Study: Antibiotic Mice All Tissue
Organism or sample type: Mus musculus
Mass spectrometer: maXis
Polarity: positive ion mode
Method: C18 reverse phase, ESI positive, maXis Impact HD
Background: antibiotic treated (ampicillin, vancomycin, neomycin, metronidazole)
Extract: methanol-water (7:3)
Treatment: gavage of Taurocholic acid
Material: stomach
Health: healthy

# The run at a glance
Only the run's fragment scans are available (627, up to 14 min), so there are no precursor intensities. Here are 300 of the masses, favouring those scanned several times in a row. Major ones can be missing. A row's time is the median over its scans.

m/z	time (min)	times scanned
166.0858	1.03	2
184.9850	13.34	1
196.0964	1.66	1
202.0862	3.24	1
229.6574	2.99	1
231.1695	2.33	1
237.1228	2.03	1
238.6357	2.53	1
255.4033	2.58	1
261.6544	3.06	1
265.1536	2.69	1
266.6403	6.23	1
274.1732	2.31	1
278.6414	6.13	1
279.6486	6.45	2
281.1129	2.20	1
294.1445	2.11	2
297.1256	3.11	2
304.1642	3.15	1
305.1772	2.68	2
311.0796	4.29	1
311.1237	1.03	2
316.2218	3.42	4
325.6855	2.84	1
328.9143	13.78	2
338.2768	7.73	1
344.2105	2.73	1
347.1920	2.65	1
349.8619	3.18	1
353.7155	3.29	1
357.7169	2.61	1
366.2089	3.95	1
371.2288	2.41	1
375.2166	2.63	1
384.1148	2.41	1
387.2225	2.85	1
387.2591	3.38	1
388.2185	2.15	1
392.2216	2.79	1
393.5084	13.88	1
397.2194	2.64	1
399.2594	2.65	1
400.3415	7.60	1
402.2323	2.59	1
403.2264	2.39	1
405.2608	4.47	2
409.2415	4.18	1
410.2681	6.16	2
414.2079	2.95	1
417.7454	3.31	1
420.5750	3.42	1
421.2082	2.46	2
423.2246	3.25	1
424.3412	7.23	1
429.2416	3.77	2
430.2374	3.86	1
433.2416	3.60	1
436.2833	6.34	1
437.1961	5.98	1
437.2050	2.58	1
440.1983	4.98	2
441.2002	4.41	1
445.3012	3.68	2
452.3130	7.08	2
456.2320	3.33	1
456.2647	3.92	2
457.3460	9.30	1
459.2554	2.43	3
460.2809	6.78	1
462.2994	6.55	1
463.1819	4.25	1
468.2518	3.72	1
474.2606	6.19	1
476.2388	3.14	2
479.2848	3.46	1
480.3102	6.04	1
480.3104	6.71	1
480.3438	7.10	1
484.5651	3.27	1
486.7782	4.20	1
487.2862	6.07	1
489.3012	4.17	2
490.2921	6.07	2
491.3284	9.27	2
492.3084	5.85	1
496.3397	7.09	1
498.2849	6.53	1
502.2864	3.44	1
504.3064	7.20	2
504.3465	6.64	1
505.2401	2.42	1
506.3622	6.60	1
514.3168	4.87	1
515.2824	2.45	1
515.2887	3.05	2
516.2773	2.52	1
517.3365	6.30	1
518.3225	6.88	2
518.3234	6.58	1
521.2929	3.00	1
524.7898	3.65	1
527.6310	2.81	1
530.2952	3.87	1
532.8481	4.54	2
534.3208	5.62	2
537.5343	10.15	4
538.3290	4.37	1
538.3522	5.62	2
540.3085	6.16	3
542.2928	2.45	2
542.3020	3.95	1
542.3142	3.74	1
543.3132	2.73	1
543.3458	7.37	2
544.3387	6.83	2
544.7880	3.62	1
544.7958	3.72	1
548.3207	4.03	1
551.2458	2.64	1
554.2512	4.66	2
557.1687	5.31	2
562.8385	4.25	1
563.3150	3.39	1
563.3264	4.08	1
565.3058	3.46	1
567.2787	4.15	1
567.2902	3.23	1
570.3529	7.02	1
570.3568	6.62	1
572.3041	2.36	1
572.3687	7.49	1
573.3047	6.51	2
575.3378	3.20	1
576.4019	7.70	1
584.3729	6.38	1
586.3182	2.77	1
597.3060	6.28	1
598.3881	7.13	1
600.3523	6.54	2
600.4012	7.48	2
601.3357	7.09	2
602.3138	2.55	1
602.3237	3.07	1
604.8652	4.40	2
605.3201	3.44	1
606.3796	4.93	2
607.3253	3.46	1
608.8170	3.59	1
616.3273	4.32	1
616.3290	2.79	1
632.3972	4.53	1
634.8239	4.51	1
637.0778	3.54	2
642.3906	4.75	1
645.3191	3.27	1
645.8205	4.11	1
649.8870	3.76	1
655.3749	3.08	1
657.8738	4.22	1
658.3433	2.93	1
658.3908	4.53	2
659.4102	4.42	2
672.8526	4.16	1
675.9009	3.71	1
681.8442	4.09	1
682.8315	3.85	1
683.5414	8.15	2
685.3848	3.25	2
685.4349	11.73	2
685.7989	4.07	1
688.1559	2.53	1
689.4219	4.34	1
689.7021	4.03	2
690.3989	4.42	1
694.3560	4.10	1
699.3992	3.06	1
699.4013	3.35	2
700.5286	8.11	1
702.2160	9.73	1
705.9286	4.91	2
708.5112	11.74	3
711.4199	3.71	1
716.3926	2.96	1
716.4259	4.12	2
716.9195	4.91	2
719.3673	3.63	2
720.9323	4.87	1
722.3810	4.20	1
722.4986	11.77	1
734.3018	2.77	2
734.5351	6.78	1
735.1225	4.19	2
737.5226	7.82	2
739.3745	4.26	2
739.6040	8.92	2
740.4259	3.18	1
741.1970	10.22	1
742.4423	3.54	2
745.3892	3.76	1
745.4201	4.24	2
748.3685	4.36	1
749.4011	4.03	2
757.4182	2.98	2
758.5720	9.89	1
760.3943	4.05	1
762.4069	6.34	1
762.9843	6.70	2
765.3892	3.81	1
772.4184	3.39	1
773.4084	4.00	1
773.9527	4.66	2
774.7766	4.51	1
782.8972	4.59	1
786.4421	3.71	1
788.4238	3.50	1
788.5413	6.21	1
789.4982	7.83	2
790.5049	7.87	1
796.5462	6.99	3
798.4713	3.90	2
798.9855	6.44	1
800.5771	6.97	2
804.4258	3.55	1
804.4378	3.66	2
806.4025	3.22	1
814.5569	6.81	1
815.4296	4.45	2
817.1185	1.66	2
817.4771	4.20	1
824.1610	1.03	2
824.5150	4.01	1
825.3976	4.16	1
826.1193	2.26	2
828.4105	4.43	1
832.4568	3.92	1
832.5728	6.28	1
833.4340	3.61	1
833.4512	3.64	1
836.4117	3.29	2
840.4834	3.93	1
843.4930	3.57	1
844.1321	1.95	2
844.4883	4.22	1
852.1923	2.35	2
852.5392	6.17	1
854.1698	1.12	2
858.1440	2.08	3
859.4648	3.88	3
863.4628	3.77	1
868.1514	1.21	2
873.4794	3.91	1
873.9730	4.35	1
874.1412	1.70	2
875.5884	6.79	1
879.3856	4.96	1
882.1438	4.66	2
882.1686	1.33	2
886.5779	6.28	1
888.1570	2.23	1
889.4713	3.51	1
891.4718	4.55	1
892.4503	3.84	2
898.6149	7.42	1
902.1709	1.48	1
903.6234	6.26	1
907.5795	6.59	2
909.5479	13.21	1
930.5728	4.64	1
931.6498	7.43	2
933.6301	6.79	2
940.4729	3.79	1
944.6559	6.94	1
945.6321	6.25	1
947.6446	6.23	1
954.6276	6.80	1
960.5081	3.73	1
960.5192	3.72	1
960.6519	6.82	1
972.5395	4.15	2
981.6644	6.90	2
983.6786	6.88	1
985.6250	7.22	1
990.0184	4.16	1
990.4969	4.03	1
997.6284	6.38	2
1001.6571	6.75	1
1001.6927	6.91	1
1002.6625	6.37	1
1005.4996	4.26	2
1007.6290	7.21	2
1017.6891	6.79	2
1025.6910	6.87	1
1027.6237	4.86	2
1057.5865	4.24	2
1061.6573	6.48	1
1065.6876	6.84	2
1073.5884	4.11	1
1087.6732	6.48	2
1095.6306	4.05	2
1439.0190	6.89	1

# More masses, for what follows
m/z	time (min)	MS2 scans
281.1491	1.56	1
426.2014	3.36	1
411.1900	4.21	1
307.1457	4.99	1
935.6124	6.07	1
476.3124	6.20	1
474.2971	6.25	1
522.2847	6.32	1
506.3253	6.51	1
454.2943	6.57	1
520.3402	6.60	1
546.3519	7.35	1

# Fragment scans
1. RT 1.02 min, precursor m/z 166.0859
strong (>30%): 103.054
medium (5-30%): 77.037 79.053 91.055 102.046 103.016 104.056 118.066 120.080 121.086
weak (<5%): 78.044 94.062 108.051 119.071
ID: [M+H]+ of C9H11NO2. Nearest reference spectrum Phenylalanine, NC(Cc1ccccc1)C(=O)O; the fit is partial, so an isomer is as likely.
Peak formulas, by exact mass:
120.080 C8H10N+ loss of CH2O2
118.066 C8H8N+ loss of CH4O2
103.054 C8H7+ loss of CH5NO2
102.046 C8H6+•
91.055 C7H7+ loss of C2H5NO2
79.053 C6H7+ loss of C3H5NO2
77.037 C6H5+ loss of C3H7NO2

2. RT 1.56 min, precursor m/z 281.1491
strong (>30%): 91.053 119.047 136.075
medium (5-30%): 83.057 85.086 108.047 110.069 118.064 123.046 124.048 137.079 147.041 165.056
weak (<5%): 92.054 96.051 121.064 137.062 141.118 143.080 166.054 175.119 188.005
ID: [M+H]+ of C14H20N2O4; a weak lead is Tyrosyl-Valine, CC(C)C(NC(=O)C(N)Cc1ccc(O)cc1)C(=O)O or something close to it. A better scan would help confirm this. Estimated probability 0.50.
Peak formulas, by exact mass:
143.080 C6H11N2O2+
136.075 C8H10NO+
121.064 C8H9O+
91.053 C7H7+

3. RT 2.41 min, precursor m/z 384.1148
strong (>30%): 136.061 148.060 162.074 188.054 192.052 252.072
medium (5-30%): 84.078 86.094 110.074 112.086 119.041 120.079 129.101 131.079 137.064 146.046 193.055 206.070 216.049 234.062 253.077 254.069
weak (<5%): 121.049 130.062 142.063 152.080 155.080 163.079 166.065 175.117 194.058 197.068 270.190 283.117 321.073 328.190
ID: Formula C14H17N5O8, ion [M+H]+. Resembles S-N6-succinyladenosine (O=C(O)CC(Nc1ncnc2c1ncn2C1OC(CO)C(O)C1O)C(=O)O) but not peak for peak; possibly an isomer.
Peak formulas, by exact mass:
252.072 C9H10N5O4+
206.070 C13H8N3+
192.052 C7H6N5O2+
121.049 C4H9O4+

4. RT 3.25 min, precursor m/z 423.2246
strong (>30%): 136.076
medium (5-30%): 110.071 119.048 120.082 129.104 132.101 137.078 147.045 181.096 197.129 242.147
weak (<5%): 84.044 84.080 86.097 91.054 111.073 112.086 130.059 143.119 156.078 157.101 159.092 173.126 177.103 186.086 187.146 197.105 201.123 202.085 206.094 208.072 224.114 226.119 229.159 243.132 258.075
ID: [M+H]+ of C20H30N4O6; a weak lead is Tyr-Gln-Leu, CC(C)CC(NC(=O)C(CCC(N)=O)NC(=O)C(N)Cc1ccc(O)cc1)C(=O)O or something close to it. Estimated probability 0.52.
Peak formulas, by exact mass:
202.085 C12H12NO2+
197.129 C10H17N2O2+
181.096 C9H13N2O2+
159.092 C10H11N2+
147.045 C9H7O2+
136.076 C8H10NO+
132.101 C6H14NO2+
120.082 C8H10N+
110.071 C5H8N3+
84.080 C5H10N+
Ranked candidates for C20H30N4O6 [M+H]+:
34% Tyr-Gln-Leu, CC(C)CC(NC(=O)C(CCC(N)=O)NC(=O)C(N)Cc1ccc(O)cc1)C(=O)O
11% Tyr-Gln-Ile, CCC(C)C(NC(=O)C(CCC(N)=O)NC(=O)C(N)Cc1ccc(O)cc1)C(=O)O
55% not listed

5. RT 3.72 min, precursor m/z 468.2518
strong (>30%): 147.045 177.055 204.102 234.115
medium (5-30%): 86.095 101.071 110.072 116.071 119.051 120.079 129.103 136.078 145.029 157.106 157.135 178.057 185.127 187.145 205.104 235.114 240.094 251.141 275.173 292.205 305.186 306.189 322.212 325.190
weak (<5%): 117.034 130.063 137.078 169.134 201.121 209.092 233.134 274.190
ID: [M+H]+ of C26H33N3O5; a weak lead is COc1cc(C=CC(=O)NCCCCNCCCNC(=O)C=Cc2ccc(O)cc2)ccc1O or something close to it. Estimated probability 0.52.
Peak formulas, by exact mass:
325.190 C20H25N2O2+
322.212 C17H28N3O3+
305.186 C17H25N2O3+
292.205 C21H26N+
275.173 C16H23N2O2+
274.190 C16H24N3O+
234.115 C16H14N2+•
209.092 C10H13N2O3+
204.102 C12H14NO2+
185.127 C9H17N2O2+
177.055 C10H9O3+
169.134 C9H17N2O+
147.045 C9H7O2+
145.029 C9H5O2+
117.034 C8H5O+
116.071 C5H10NO2+
110.072 C5H8N3+
101.071 C4H9N2O+
Ranked candidates for C26H33N3O5 [M+H]+:
6% COc1cc(C=CC(=O)NCCCCNCCCNC(=O)C=Cc2ccc(O)cc2)ccc1O
5% COc1cc(C=CC(=O)NCCCNCCCCNC(=O)C=Cc2ccc(O)cc2)ccc1O
4% COc1cc(C=CC(=O)N(CCCCN)CCCNC(=O)C=Cc2ccc(O)cc2)ccc1O
4% COc1cc(C=CC(=O)N(CCCN)CCCCNC(=O)C=Cc2ccc(O)cc2)ccc1O
3% COc1cc(C=CC(=O)NCCCN(CCCCN)C(=O)C=Cc2ccc(O)cc2)ccc1O
78% not listed

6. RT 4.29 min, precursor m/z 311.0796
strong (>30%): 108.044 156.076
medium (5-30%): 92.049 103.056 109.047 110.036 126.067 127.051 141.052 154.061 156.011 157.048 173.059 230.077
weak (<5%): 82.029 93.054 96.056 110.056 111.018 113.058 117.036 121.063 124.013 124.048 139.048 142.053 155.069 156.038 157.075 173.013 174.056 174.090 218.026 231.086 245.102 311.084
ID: Likely Sulfadimethoxine, COc1cc(NS(=O)(=O)c2ccc(N)cc2)nc(OC)n1 (C12H14N4O4S, [M+H]+). Estimated probability 0.74. Likely class: Benzene and substituted derivatives.
Peak formulas, by exact mass:
245.102 C12H13N4O2+ loss of H2O2S
231.086 C11H11N4O2+ loss of CH4O2S
157.075 C10H9N2+
156.076 C6H10N3O2+ (*Nc1cc(OC)nc(OC)n1)
156.011 C6H6NO2S+ (*S(=O)(=O)c1ccc(N)cc1)
154.061 C6H8N3O2+ (*Nc1cc(OC)nc(OC)n1)
127.051 C5H7N2O2+
108.044 C6H6NO+
92.049 C6H6N+ (*c1ccc(N)cc1)
Ranked candidates for C12H14N4O4S [M+H]+:
74% Sulfadimethoxine, COc1cc(NS(=O)(=O)c2ccc(N)cc2)nc(OC)n1
9% sulphamoprine, COc1cc(OC)nc(NS(=O)(=O)c2ccc(N)cc2)n1
5% Sulfadoxine, COc1ncnc(NS(=O)(=O)c2ccc(N)cc2)c1OC
12% not listed

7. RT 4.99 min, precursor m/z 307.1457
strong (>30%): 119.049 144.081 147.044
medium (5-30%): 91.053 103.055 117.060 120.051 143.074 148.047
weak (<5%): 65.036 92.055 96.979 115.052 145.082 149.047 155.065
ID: Tentatively O=C(C=Cc1ccc(O)cc1)NCCc1c[nH]c2ccccc12 (C19H18N2O2, [M+H]+). Estimated probability 0.54. Likely class: Indoles and derivatives.
Peak formulas, by exact mass:
147.044 C9H7O2+
144.081 C10H10N+
119.049 C8H7O+
103.055 C8H7+
91.053 C7H7+
Ranked candidates for C19H18N2O2 [M+H]+:
54% O=C(C=Cc1ccc(O)cc1)NCCc1c[nH]c2ccccc12
3% O=C(C=Cc1ccc(O)cc1)NCCc1cc2ccccc2[nH]1
43% not listed

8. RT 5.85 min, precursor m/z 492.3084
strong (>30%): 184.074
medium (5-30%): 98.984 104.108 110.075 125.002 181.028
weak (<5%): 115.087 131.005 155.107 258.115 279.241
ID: [M+H]+ of LPC 16:2, C24H46NO7P (rule-based lipid annotation).
Peak formulas, by exact mass:
155.107 C9H15O2+
98.984 H4O4P+

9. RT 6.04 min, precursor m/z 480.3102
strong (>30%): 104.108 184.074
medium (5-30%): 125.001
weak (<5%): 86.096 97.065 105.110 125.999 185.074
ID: Lipid: LPC 15:1 (C23H46NO7P, [M+H]+). The chain is known only by its carbons and double bonds.
Peak formulas, by exact mass:
104.108 C5H14NO+
86.096 C5H12N+

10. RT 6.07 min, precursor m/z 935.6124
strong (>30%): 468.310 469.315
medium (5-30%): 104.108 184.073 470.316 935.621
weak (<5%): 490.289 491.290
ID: A weak lead: LPC 14:0, C22H46NO7P, [2M+H]+. This ion alone may not settle the call. Estimated probability 0.69.
Peak formulas, by exact mass:
184.073 C5H15NO4P+

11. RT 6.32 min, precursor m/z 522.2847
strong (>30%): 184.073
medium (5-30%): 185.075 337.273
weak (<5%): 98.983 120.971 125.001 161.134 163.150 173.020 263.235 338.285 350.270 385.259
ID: A weak lead: LPS 18:2, C24H44NO9P, [M+H]+. Estimated probability 0.63.
Peak formulas, by exact mass:
337.273 C21H37O3+
184.073 C5H15NO4P+
173.020 C3H10O6P+
98.983 H4O4P+

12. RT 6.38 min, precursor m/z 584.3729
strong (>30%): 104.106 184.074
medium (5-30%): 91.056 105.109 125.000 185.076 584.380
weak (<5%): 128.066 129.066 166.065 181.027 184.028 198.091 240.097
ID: [M+H]+ of LPC 23:5, C31H54NO7P (rule-based lipid annotation).
Peak formulas, by exact mass:
125.000 C2H6O4P+
104.106 C5H14NO+

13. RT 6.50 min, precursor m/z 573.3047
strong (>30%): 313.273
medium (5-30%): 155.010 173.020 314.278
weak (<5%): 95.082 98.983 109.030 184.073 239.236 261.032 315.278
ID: Likely the lipid LPI 16:0 (C25H49O12P, [M+H]+). Estimated probability 0.88.
Peak formulas, by exact mass:
313.273 C19H37O3+
239.236 C16H31O+
173.020 C3H10O6P+
155.010 C3H8O5P+

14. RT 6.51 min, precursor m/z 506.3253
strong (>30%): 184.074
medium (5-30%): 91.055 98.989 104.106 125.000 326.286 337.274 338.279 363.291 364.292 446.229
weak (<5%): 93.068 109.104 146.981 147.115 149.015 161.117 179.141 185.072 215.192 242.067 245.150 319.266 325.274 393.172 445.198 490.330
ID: A weak lead: LPC 17:2, C25H48NO7P, [M+H]+. Estimated probability 0.59.
Peak formulas, by exact mass:
363.291 C23H39O3+
338.279 C17H41NO3P+
337.274 C21H37O3+
325.274 C20H37O3+
184.074 C5H15NO4P+
161.117 C8H17O3+
125.000 C2H6O4P+
104.106 C5H14NO+
91.055 C7H7+

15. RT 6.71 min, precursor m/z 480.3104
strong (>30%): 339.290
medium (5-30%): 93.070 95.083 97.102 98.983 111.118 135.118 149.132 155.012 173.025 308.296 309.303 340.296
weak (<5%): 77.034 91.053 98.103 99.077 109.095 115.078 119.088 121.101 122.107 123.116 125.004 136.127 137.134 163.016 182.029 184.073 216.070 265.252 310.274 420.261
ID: Fragments are those of a lysophosphatidylethanolamine. Mass fits LPE 18:1, C23H46NO7P, as [M+H]+. Double-bond position and branching are not determined.
Peak formulas, by exact mass:
339.290 C21H39O3+
310.274 C19H36NO2+
308.296 C20H38NO+
149.132 C11H17+
135.118 C10H15+
121.101 C9H13+
98.983 H4O4P+
97.102 C7H13+
93.070 C7H9+

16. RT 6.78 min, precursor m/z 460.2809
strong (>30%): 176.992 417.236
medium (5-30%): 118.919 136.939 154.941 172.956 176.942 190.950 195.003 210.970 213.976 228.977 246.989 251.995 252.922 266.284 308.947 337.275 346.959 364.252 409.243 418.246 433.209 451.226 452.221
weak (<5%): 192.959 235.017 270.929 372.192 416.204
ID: A weak lead: LPE O-16:1, C21H44NO6P, [M+Na]+. Estimated probability 0.53.
Peak formulas, by exact mass:
417.236 C19H39NaO6P+ loss of C2H5N
372.192 C16H32NNaO5P+ loss of C5H12O
266.284 C18H36N+
195.003 C3H9NaO6P+
176.992 C3H7NaO5P+

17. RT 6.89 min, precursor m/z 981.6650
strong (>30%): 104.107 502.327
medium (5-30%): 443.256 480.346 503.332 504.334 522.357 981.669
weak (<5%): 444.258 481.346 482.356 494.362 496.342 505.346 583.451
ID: A weak lead: LPC O-16:1, C24H50NO6P, [2M+Na]+. This ion alone may not settle the call. Estimated probability 0.56.
Peak formulas, by exact mass:
981.669 precursor
104.107 C5H14NO+

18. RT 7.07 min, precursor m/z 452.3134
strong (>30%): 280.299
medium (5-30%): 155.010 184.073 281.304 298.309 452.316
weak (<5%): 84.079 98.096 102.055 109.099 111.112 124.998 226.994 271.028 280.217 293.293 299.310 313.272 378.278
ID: Likely the lipid LPE O-17:1 (C22H46NO6P, [M+H]+). Estimated probability 0.88.
Peak formulas, by exact mass:
452.316 precursor
298.309 C19H40NO+
280.299 C19H38N+
184.073 C5H15NO4P+
155.010 C3H8O5P+

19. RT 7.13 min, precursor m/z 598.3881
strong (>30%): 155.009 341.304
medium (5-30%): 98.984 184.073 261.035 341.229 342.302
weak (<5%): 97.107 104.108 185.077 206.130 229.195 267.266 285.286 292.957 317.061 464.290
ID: A weak lead: LPC 24:5, C32H56NO7P, [M+H]+. A better scan would help confirm this. Estimated probability 0.55.
Peak formulas, by exact mass:
341.304 C21H41O3+
184.073 C5H15NO4P+
155.009 C3H8O5P+
98.984 H4O4P+

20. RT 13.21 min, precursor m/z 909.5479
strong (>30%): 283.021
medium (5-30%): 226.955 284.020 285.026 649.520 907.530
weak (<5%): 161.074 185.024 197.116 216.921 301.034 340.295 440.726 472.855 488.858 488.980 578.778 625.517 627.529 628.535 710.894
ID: A weak lead: PI 38:4, C47H83O13P, [M+Na]+. Estimated probability 0.51.
Peak formulas, by exact mass:
226.955 C2H5NaO9P+

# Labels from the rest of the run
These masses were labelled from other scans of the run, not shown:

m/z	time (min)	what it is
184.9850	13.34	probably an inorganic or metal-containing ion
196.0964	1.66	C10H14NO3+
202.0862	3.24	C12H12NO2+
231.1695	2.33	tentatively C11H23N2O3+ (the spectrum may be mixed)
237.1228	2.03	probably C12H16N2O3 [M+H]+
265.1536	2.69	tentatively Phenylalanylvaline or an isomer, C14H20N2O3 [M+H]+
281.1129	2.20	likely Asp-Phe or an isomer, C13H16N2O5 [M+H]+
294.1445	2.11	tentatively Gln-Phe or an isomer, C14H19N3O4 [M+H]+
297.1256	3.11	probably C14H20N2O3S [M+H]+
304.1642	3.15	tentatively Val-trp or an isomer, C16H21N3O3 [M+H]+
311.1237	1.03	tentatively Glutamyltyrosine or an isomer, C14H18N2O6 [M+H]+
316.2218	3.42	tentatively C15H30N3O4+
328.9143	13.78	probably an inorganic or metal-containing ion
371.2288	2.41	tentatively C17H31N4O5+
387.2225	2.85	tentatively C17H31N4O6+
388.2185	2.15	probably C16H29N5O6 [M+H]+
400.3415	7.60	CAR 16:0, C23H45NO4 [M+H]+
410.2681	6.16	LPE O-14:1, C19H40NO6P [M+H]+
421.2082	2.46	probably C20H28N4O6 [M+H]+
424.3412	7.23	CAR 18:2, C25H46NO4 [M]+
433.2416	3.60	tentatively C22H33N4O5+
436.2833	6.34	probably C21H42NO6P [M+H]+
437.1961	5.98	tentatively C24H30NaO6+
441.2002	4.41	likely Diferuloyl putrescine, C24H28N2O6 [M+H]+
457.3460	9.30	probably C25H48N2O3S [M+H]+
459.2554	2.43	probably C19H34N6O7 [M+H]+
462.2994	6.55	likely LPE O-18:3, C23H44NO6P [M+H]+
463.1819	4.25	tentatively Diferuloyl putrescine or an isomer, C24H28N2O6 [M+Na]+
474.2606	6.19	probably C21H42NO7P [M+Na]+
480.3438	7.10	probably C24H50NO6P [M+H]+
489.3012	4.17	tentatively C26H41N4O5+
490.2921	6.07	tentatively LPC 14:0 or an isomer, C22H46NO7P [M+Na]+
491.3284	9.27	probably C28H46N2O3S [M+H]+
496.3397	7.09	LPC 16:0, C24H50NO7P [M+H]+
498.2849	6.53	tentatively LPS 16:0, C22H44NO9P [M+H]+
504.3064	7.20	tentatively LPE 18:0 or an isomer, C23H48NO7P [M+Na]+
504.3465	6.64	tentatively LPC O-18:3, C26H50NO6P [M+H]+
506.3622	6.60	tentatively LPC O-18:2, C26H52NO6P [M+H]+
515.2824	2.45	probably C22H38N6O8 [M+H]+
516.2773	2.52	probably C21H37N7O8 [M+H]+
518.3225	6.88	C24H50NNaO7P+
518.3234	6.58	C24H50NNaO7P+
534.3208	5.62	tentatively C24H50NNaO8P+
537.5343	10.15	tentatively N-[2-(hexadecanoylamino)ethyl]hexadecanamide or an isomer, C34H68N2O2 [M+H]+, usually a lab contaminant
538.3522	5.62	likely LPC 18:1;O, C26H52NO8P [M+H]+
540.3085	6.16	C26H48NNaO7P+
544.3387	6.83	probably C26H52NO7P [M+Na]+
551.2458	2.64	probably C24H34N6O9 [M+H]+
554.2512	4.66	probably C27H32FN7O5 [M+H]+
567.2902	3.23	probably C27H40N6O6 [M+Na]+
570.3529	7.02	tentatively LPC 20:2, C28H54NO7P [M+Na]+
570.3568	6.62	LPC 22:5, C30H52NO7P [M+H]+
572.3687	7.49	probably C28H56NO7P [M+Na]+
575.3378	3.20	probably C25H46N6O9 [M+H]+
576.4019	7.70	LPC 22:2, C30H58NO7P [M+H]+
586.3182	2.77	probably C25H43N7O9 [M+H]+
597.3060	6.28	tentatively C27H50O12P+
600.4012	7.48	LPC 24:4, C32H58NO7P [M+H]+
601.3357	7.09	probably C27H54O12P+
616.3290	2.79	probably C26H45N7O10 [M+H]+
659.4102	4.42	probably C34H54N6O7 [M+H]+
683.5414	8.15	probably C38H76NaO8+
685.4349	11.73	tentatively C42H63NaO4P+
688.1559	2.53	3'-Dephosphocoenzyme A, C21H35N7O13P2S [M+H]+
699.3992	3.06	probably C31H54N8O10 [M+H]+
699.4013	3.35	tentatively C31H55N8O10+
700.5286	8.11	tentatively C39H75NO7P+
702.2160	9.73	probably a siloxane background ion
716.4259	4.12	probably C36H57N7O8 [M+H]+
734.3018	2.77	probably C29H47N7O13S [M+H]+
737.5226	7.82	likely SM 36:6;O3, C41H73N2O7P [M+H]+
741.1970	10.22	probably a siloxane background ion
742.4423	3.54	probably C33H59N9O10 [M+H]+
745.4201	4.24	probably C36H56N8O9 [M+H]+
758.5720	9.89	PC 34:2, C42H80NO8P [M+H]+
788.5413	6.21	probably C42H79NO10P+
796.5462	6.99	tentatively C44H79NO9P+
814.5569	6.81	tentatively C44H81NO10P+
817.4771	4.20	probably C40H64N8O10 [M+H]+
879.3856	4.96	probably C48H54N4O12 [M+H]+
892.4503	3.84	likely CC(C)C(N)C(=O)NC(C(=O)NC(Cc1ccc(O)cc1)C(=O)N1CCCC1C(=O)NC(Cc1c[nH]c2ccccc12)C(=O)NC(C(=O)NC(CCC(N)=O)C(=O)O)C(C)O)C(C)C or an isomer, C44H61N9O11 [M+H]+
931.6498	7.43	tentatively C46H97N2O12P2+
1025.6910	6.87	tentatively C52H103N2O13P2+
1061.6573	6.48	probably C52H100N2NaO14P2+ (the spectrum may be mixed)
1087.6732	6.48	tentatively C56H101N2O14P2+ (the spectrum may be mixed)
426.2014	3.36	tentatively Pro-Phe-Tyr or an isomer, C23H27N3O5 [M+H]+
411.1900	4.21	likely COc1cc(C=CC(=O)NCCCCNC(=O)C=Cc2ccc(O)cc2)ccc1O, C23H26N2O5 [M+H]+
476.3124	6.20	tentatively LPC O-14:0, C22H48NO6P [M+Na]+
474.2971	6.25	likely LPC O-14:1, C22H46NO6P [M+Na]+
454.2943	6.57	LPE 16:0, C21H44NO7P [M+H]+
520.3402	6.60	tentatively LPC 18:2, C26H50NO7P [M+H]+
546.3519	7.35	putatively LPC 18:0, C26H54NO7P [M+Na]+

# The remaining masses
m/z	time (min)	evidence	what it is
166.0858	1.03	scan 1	tentatively Phenylalanine or an isomer, C9H11NO2 [M+H]+
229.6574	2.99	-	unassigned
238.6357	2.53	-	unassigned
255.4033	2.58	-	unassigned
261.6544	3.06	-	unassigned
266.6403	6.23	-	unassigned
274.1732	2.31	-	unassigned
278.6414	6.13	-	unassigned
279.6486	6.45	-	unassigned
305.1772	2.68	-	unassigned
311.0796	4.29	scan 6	likely Sulfadimethoxine, C12H14N4O4S [M+H]+, often an added standard
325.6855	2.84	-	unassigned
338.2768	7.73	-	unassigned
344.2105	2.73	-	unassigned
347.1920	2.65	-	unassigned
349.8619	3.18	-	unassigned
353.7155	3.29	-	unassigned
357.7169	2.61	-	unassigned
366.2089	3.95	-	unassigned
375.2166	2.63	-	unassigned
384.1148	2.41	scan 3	tentatively S-N6-succinyladenosine or an isomer, C14H17N5O8 [M+H]+
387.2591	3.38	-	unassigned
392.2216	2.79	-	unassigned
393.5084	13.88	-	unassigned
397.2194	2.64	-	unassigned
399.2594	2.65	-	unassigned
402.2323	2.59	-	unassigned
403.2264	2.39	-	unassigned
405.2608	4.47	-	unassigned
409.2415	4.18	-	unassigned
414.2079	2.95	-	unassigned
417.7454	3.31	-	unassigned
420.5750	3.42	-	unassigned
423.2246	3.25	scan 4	tentatively Tyr-Gln-Leu or an isomer, C20H30N4O6 [M+H]+
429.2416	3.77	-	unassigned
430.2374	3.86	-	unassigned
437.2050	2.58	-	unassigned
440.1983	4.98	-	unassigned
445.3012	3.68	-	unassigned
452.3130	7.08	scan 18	likely LPE O-17:1, C22H46NO6P [M+H]+
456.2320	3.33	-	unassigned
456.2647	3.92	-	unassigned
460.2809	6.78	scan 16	tentatively LPE O-16:1, C21H44NO6P [M+Na]+
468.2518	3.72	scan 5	tentatively COc1cc(C=CC(=O)NCCCCNCCCNC(=O)C=Cc2ccc(O)cc2)ccc1O or an isomer, C26H33N3O5 [M+H]+
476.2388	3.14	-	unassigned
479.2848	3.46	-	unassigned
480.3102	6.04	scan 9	LPC 15:1, C23H46NO7P [M+H]+
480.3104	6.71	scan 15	LPE 18:1, C23H46NO7P [M+H]+
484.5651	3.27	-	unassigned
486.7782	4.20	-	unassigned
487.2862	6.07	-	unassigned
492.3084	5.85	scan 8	LPC 16:2, C24H46NO7P [M+H]+
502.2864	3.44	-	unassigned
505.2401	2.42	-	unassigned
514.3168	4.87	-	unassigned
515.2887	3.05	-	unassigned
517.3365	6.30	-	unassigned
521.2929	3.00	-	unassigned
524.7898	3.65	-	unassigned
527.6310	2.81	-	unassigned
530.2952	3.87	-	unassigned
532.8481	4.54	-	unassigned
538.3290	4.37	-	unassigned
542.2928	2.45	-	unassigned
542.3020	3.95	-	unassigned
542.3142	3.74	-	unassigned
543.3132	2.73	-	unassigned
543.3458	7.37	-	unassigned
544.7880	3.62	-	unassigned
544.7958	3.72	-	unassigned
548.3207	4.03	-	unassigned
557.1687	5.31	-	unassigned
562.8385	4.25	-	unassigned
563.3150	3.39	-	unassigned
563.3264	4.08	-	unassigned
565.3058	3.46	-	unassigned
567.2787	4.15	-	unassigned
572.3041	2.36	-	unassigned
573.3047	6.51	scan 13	likely LPI 16:0, C25H49O12P [M+H]+
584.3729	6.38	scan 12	LPC 23:5, C31H54NO7P [M+H]+
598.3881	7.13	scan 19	tentatively LPC 24:5, C32H56NO7P [M+H]+
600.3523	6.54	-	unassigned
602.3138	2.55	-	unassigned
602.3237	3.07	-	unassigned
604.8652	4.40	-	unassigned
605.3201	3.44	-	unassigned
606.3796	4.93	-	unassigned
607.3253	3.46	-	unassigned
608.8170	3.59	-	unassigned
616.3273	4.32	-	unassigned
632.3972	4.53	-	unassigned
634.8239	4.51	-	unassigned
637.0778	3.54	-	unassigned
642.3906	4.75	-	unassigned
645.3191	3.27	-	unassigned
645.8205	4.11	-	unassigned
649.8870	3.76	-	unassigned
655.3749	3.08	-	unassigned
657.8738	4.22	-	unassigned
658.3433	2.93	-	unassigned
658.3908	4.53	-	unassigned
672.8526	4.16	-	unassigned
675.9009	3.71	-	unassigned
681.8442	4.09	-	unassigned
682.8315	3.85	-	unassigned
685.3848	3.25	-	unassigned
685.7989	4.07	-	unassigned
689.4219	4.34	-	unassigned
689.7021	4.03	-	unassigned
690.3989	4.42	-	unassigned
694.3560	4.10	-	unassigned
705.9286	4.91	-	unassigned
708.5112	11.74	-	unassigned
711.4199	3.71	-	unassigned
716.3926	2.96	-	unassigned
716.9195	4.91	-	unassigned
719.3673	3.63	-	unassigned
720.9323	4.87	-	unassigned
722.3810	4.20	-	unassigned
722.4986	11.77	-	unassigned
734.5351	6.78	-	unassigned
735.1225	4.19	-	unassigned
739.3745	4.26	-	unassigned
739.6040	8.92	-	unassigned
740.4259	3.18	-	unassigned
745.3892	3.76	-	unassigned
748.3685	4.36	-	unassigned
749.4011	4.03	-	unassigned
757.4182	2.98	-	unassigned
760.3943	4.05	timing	probably [M+2Na-H]+ of the molecule that gives 716.4259 (C36H57N7O8)
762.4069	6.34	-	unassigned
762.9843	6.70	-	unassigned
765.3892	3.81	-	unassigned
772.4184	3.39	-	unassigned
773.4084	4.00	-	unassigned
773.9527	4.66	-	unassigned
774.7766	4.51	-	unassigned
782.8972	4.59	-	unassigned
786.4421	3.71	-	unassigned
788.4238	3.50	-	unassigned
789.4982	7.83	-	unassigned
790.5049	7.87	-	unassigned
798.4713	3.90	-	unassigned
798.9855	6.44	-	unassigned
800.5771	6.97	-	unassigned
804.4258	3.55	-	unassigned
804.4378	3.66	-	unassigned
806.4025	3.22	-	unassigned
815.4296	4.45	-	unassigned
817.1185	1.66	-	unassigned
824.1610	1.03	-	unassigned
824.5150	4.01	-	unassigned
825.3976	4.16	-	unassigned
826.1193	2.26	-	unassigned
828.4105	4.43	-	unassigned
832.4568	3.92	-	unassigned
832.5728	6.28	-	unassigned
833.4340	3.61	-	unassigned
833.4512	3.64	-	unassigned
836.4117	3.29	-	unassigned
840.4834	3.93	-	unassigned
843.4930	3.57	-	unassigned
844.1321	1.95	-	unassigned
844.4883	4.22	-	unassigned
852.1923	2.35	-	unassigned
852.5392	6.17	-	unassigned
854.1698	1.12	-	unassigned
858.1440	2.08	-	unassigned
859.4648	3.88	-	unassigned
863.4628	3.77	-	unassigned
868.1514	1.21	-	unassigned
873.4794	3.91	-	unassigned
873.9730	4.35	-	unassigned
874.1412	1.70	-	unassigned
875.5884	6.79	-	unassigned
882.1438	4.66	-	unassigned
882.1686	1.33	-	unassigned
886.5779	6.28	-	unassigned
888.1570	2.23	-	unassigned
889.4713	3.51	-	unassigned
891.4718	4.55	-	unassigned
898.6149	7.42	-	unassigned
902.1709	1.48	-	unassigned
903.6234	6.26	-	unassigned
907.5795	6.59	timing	probably [2M+H]+ of the molecule that gives 454.2943 (LPE 16:0)
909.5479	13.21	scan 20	tentatively PI 38:4, C47H83O13P [M+Na]+
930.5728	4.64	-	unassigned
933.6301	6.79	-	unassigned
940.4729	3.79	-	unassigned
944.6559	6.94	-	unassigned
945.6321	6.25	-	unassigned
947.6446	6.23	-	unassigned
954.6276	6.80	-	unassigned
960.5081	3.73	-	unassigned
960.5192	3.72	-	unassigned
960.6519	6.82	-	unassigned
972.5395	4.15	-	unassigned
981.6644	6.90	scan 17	tentatively LPC O-16:1, C24H50NO6P [2M+Na]+
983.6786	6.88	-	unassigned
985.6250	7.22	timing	probably [2M+Na]+ of the molecule that gives 504.3064 (tentatively LPE 18:0 or an isomer)
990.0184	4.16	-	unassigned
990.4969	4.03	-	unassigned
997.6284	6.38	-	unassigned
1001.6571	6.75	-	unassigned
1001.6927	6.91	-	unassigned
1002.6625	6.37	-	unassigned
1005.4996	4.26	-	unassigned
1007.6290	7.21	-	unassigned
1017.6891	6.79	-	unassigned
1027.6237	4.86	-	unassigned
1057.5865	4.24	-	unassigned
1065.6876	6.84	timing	probably [2M+Na]+ of the molecule that gives 544.3387 (C26H52NO7P)
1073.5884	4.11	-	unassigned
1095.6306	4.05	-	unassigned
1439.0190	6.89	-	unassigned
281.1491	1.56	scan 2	tentatively Tyrosyl-Valine or an isomer, C14H20N2O4 [M+H]+
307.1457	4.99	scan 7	tentatively O=C(C=Cc1ccc(O)cc1)NCCc1c[nH]c2ccccc12, C19H18N2O2 [M+H]+
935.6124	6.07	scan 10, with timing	probably [2M+H]+ of the molecule that gives 490.2921 (tentatively LPC 14:0 or an isomer)
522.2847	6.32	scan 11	tentatively LPS 18:2, C24H44NO9P [M+H]+
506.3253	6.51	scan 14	tentatively LPC 17:2, C25H48NO7P [M+H]+

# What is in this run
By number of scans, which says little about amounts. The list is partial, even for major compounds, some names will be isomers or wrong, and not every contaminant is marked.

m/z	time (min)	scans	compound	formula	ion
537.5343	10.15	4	tentatively N-[2-(hexadecanoylamino)ethyl]hexadecanamide or an isomer, usually a lab contaminant	C34H68N2O2	[M+H]+
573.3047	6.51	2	likely LPI 16:0	C25H49O12P	[M+H]+
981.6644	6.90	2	tentatively LPC O-16:1	C24H50NO6P	[2M+Na]+
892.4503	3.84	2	likely CC(C)C(N)C(=O)NC(C(=O)NC(Cc1ccc(O)cc1)C(=O)N1CCCC1C(=O)NC(Cc1c[nH]c2ccccc12)C(=O)NC(C(=O)NC(CCC(N)=O)C(=O)O)C(C)O)C(C)C or an isomer	C44H61N9O11	[M+H]+
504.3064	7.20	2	tentatively LPE 18:0 or an isomer	C23H48NO7P	[M+Na]+
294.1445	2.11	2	tentatively Gln-Phe or an isomer	C14H19N3O4	[M+H]+
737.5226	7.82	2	likely SM 36:6;O3	C41H73N2O7P	[M+H]+
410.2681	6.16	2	LPE O-14:1	C19H40NO6P	[M+H]+
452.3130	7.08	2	likely LPE O-17:1	C22H46NO6P	[M+H]+
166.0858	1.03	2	tentatively Phenylalanine or an isomer	C9H11NO2	[M+H]+
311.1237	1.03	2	tentatively Glutamyltyrosine or an isomer	C14H18N2O6	[M+H]+
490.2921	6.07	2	tentatively LPC 14:0 or an isomer	C22H46NO7P	[M+Na]+
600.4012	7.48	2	LPC 24:4	C32H58NO7P	[M+H]+
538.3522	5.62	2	likely LPC 18:1;O	C26H52NO8P	[M+H]+
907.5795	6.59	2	LPE 16:0	C21H44NO7P	probably [2M+H]+
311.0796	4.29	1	likely Sulfadimethoxine, often an added standard	C12H14N4O4S	[M+H]+
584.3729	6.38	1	LPC 23:5	C31H54NO7P	[M+H]+
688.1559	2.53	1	3'-Dephosphocoenzyme A	C21H35N7O13P2S	[M+H]+
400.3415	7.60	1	CAR 16:0	C23H45NO4	[M+H]+
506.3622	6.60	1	tentatively LPC O-18:2	C26H52NO6P	[M+H]+
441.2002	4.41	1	likely Diferuloyl putrescine	C24H28N2O6	[M+H]+
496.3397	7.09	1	LPC 16:0	C24H50NO7P	[M+H]+
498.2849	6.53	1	tentatively LPS 16:0	C22H44NO9P	[M+H]+
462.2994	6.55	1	likely LPE O-18:3	C23H44NO6P	[M+H]+
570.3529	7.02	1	tentatively LPC 20:2	C28H54NO7P	[M+Na]+
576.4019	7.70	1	LPC 22:2	C30H58NO7P	[M+H]+
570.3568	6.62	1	LPC 22:5	C30H52NO7P	[M+H]+
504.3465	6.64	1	tentatively LPC O-18:3	C26H50NO6P	[M+H]+
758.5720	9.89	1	PC 34:2	C42H80NO8P	[M+H]+
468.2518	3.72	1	tentatively COc1cc(C=CC(=O)NCCCCNCCCNC(=O)C=Cc2ccc(O)cc2)ccc1O or an isomer	C26H33N3O5	[M+H]+
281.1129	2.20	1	likely Asp-Phe or an isomer	C13H16N2O5	[M+H]+
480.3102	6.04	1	LPC 15:1	C23H46NO7P	[M+H]+
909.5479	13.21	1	tentatively PI 38:4	C47H83O13P	[M+Na]+
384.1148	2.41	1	tentatively S-N6-succinyladenosine or an isomer	C14H17N5O8	[M+H]+
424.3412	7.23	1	CAR 18:2	C25H46NO4	[M]+
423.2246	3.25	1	tentatively Tyr-Gln-Leu or an isomer	C20H30N4O6	[M+H]+
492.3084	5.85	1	LPC 16:2	C24H46NO7P	[M+H]+
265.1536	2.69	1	tentatively Phenylalanylvaline or an isomer	C14H20N2O3	[M+H]+
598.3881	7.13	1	tentatively LPC 24:5	C32H56NO7P	[M+H]+
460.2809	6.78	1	tentatively LPE O-16:1	C21H44NO6P	[M+Na]+
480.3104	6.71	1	LPE 18:1	C23H46NO7P	[M+H]+
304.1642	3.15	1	tentatively Val-trp or an isomer	C16H21N3O3	[M+H]+
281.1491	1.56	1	tentatively Tyrosyl-Valine or an isomer	C14H20N2O4	[M+H]+
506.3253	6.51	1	tentatively LPC 17:2	C25H48NO7P	[M+H]+
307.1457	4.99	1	tentatively O=C(C=Cc1ccc(O)cc1)NCCc1c[nH]c2ccccc12	C19H18N2O2	[M+H]+
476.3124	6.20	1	tentatively LPC O-14:0	C22H48NO6P	[M+Na]+
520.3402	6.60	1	tentatively LPC 18:2	C26H50NO7P	[M+H]+
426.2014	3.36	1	tentatively Pro-Phe-Tyr or an isomer	C23H27N3O5	[M+H]+
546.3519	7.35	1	putatively LPC 18:0	C26H54NO7P	[M+Na]+
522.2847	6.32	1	tentatively LPS 18:2	C24H44NO9P	[M+H]+
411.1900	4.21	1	likely COc1cc(C=CC(=O)NCCCCNC(=O)C=Cc2ccc(O)cc2)ccc1O	C23H26N2O5	[M+H]+
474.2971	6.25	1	likely LPC O-14:1	C22H46NO6P	[M+Na]+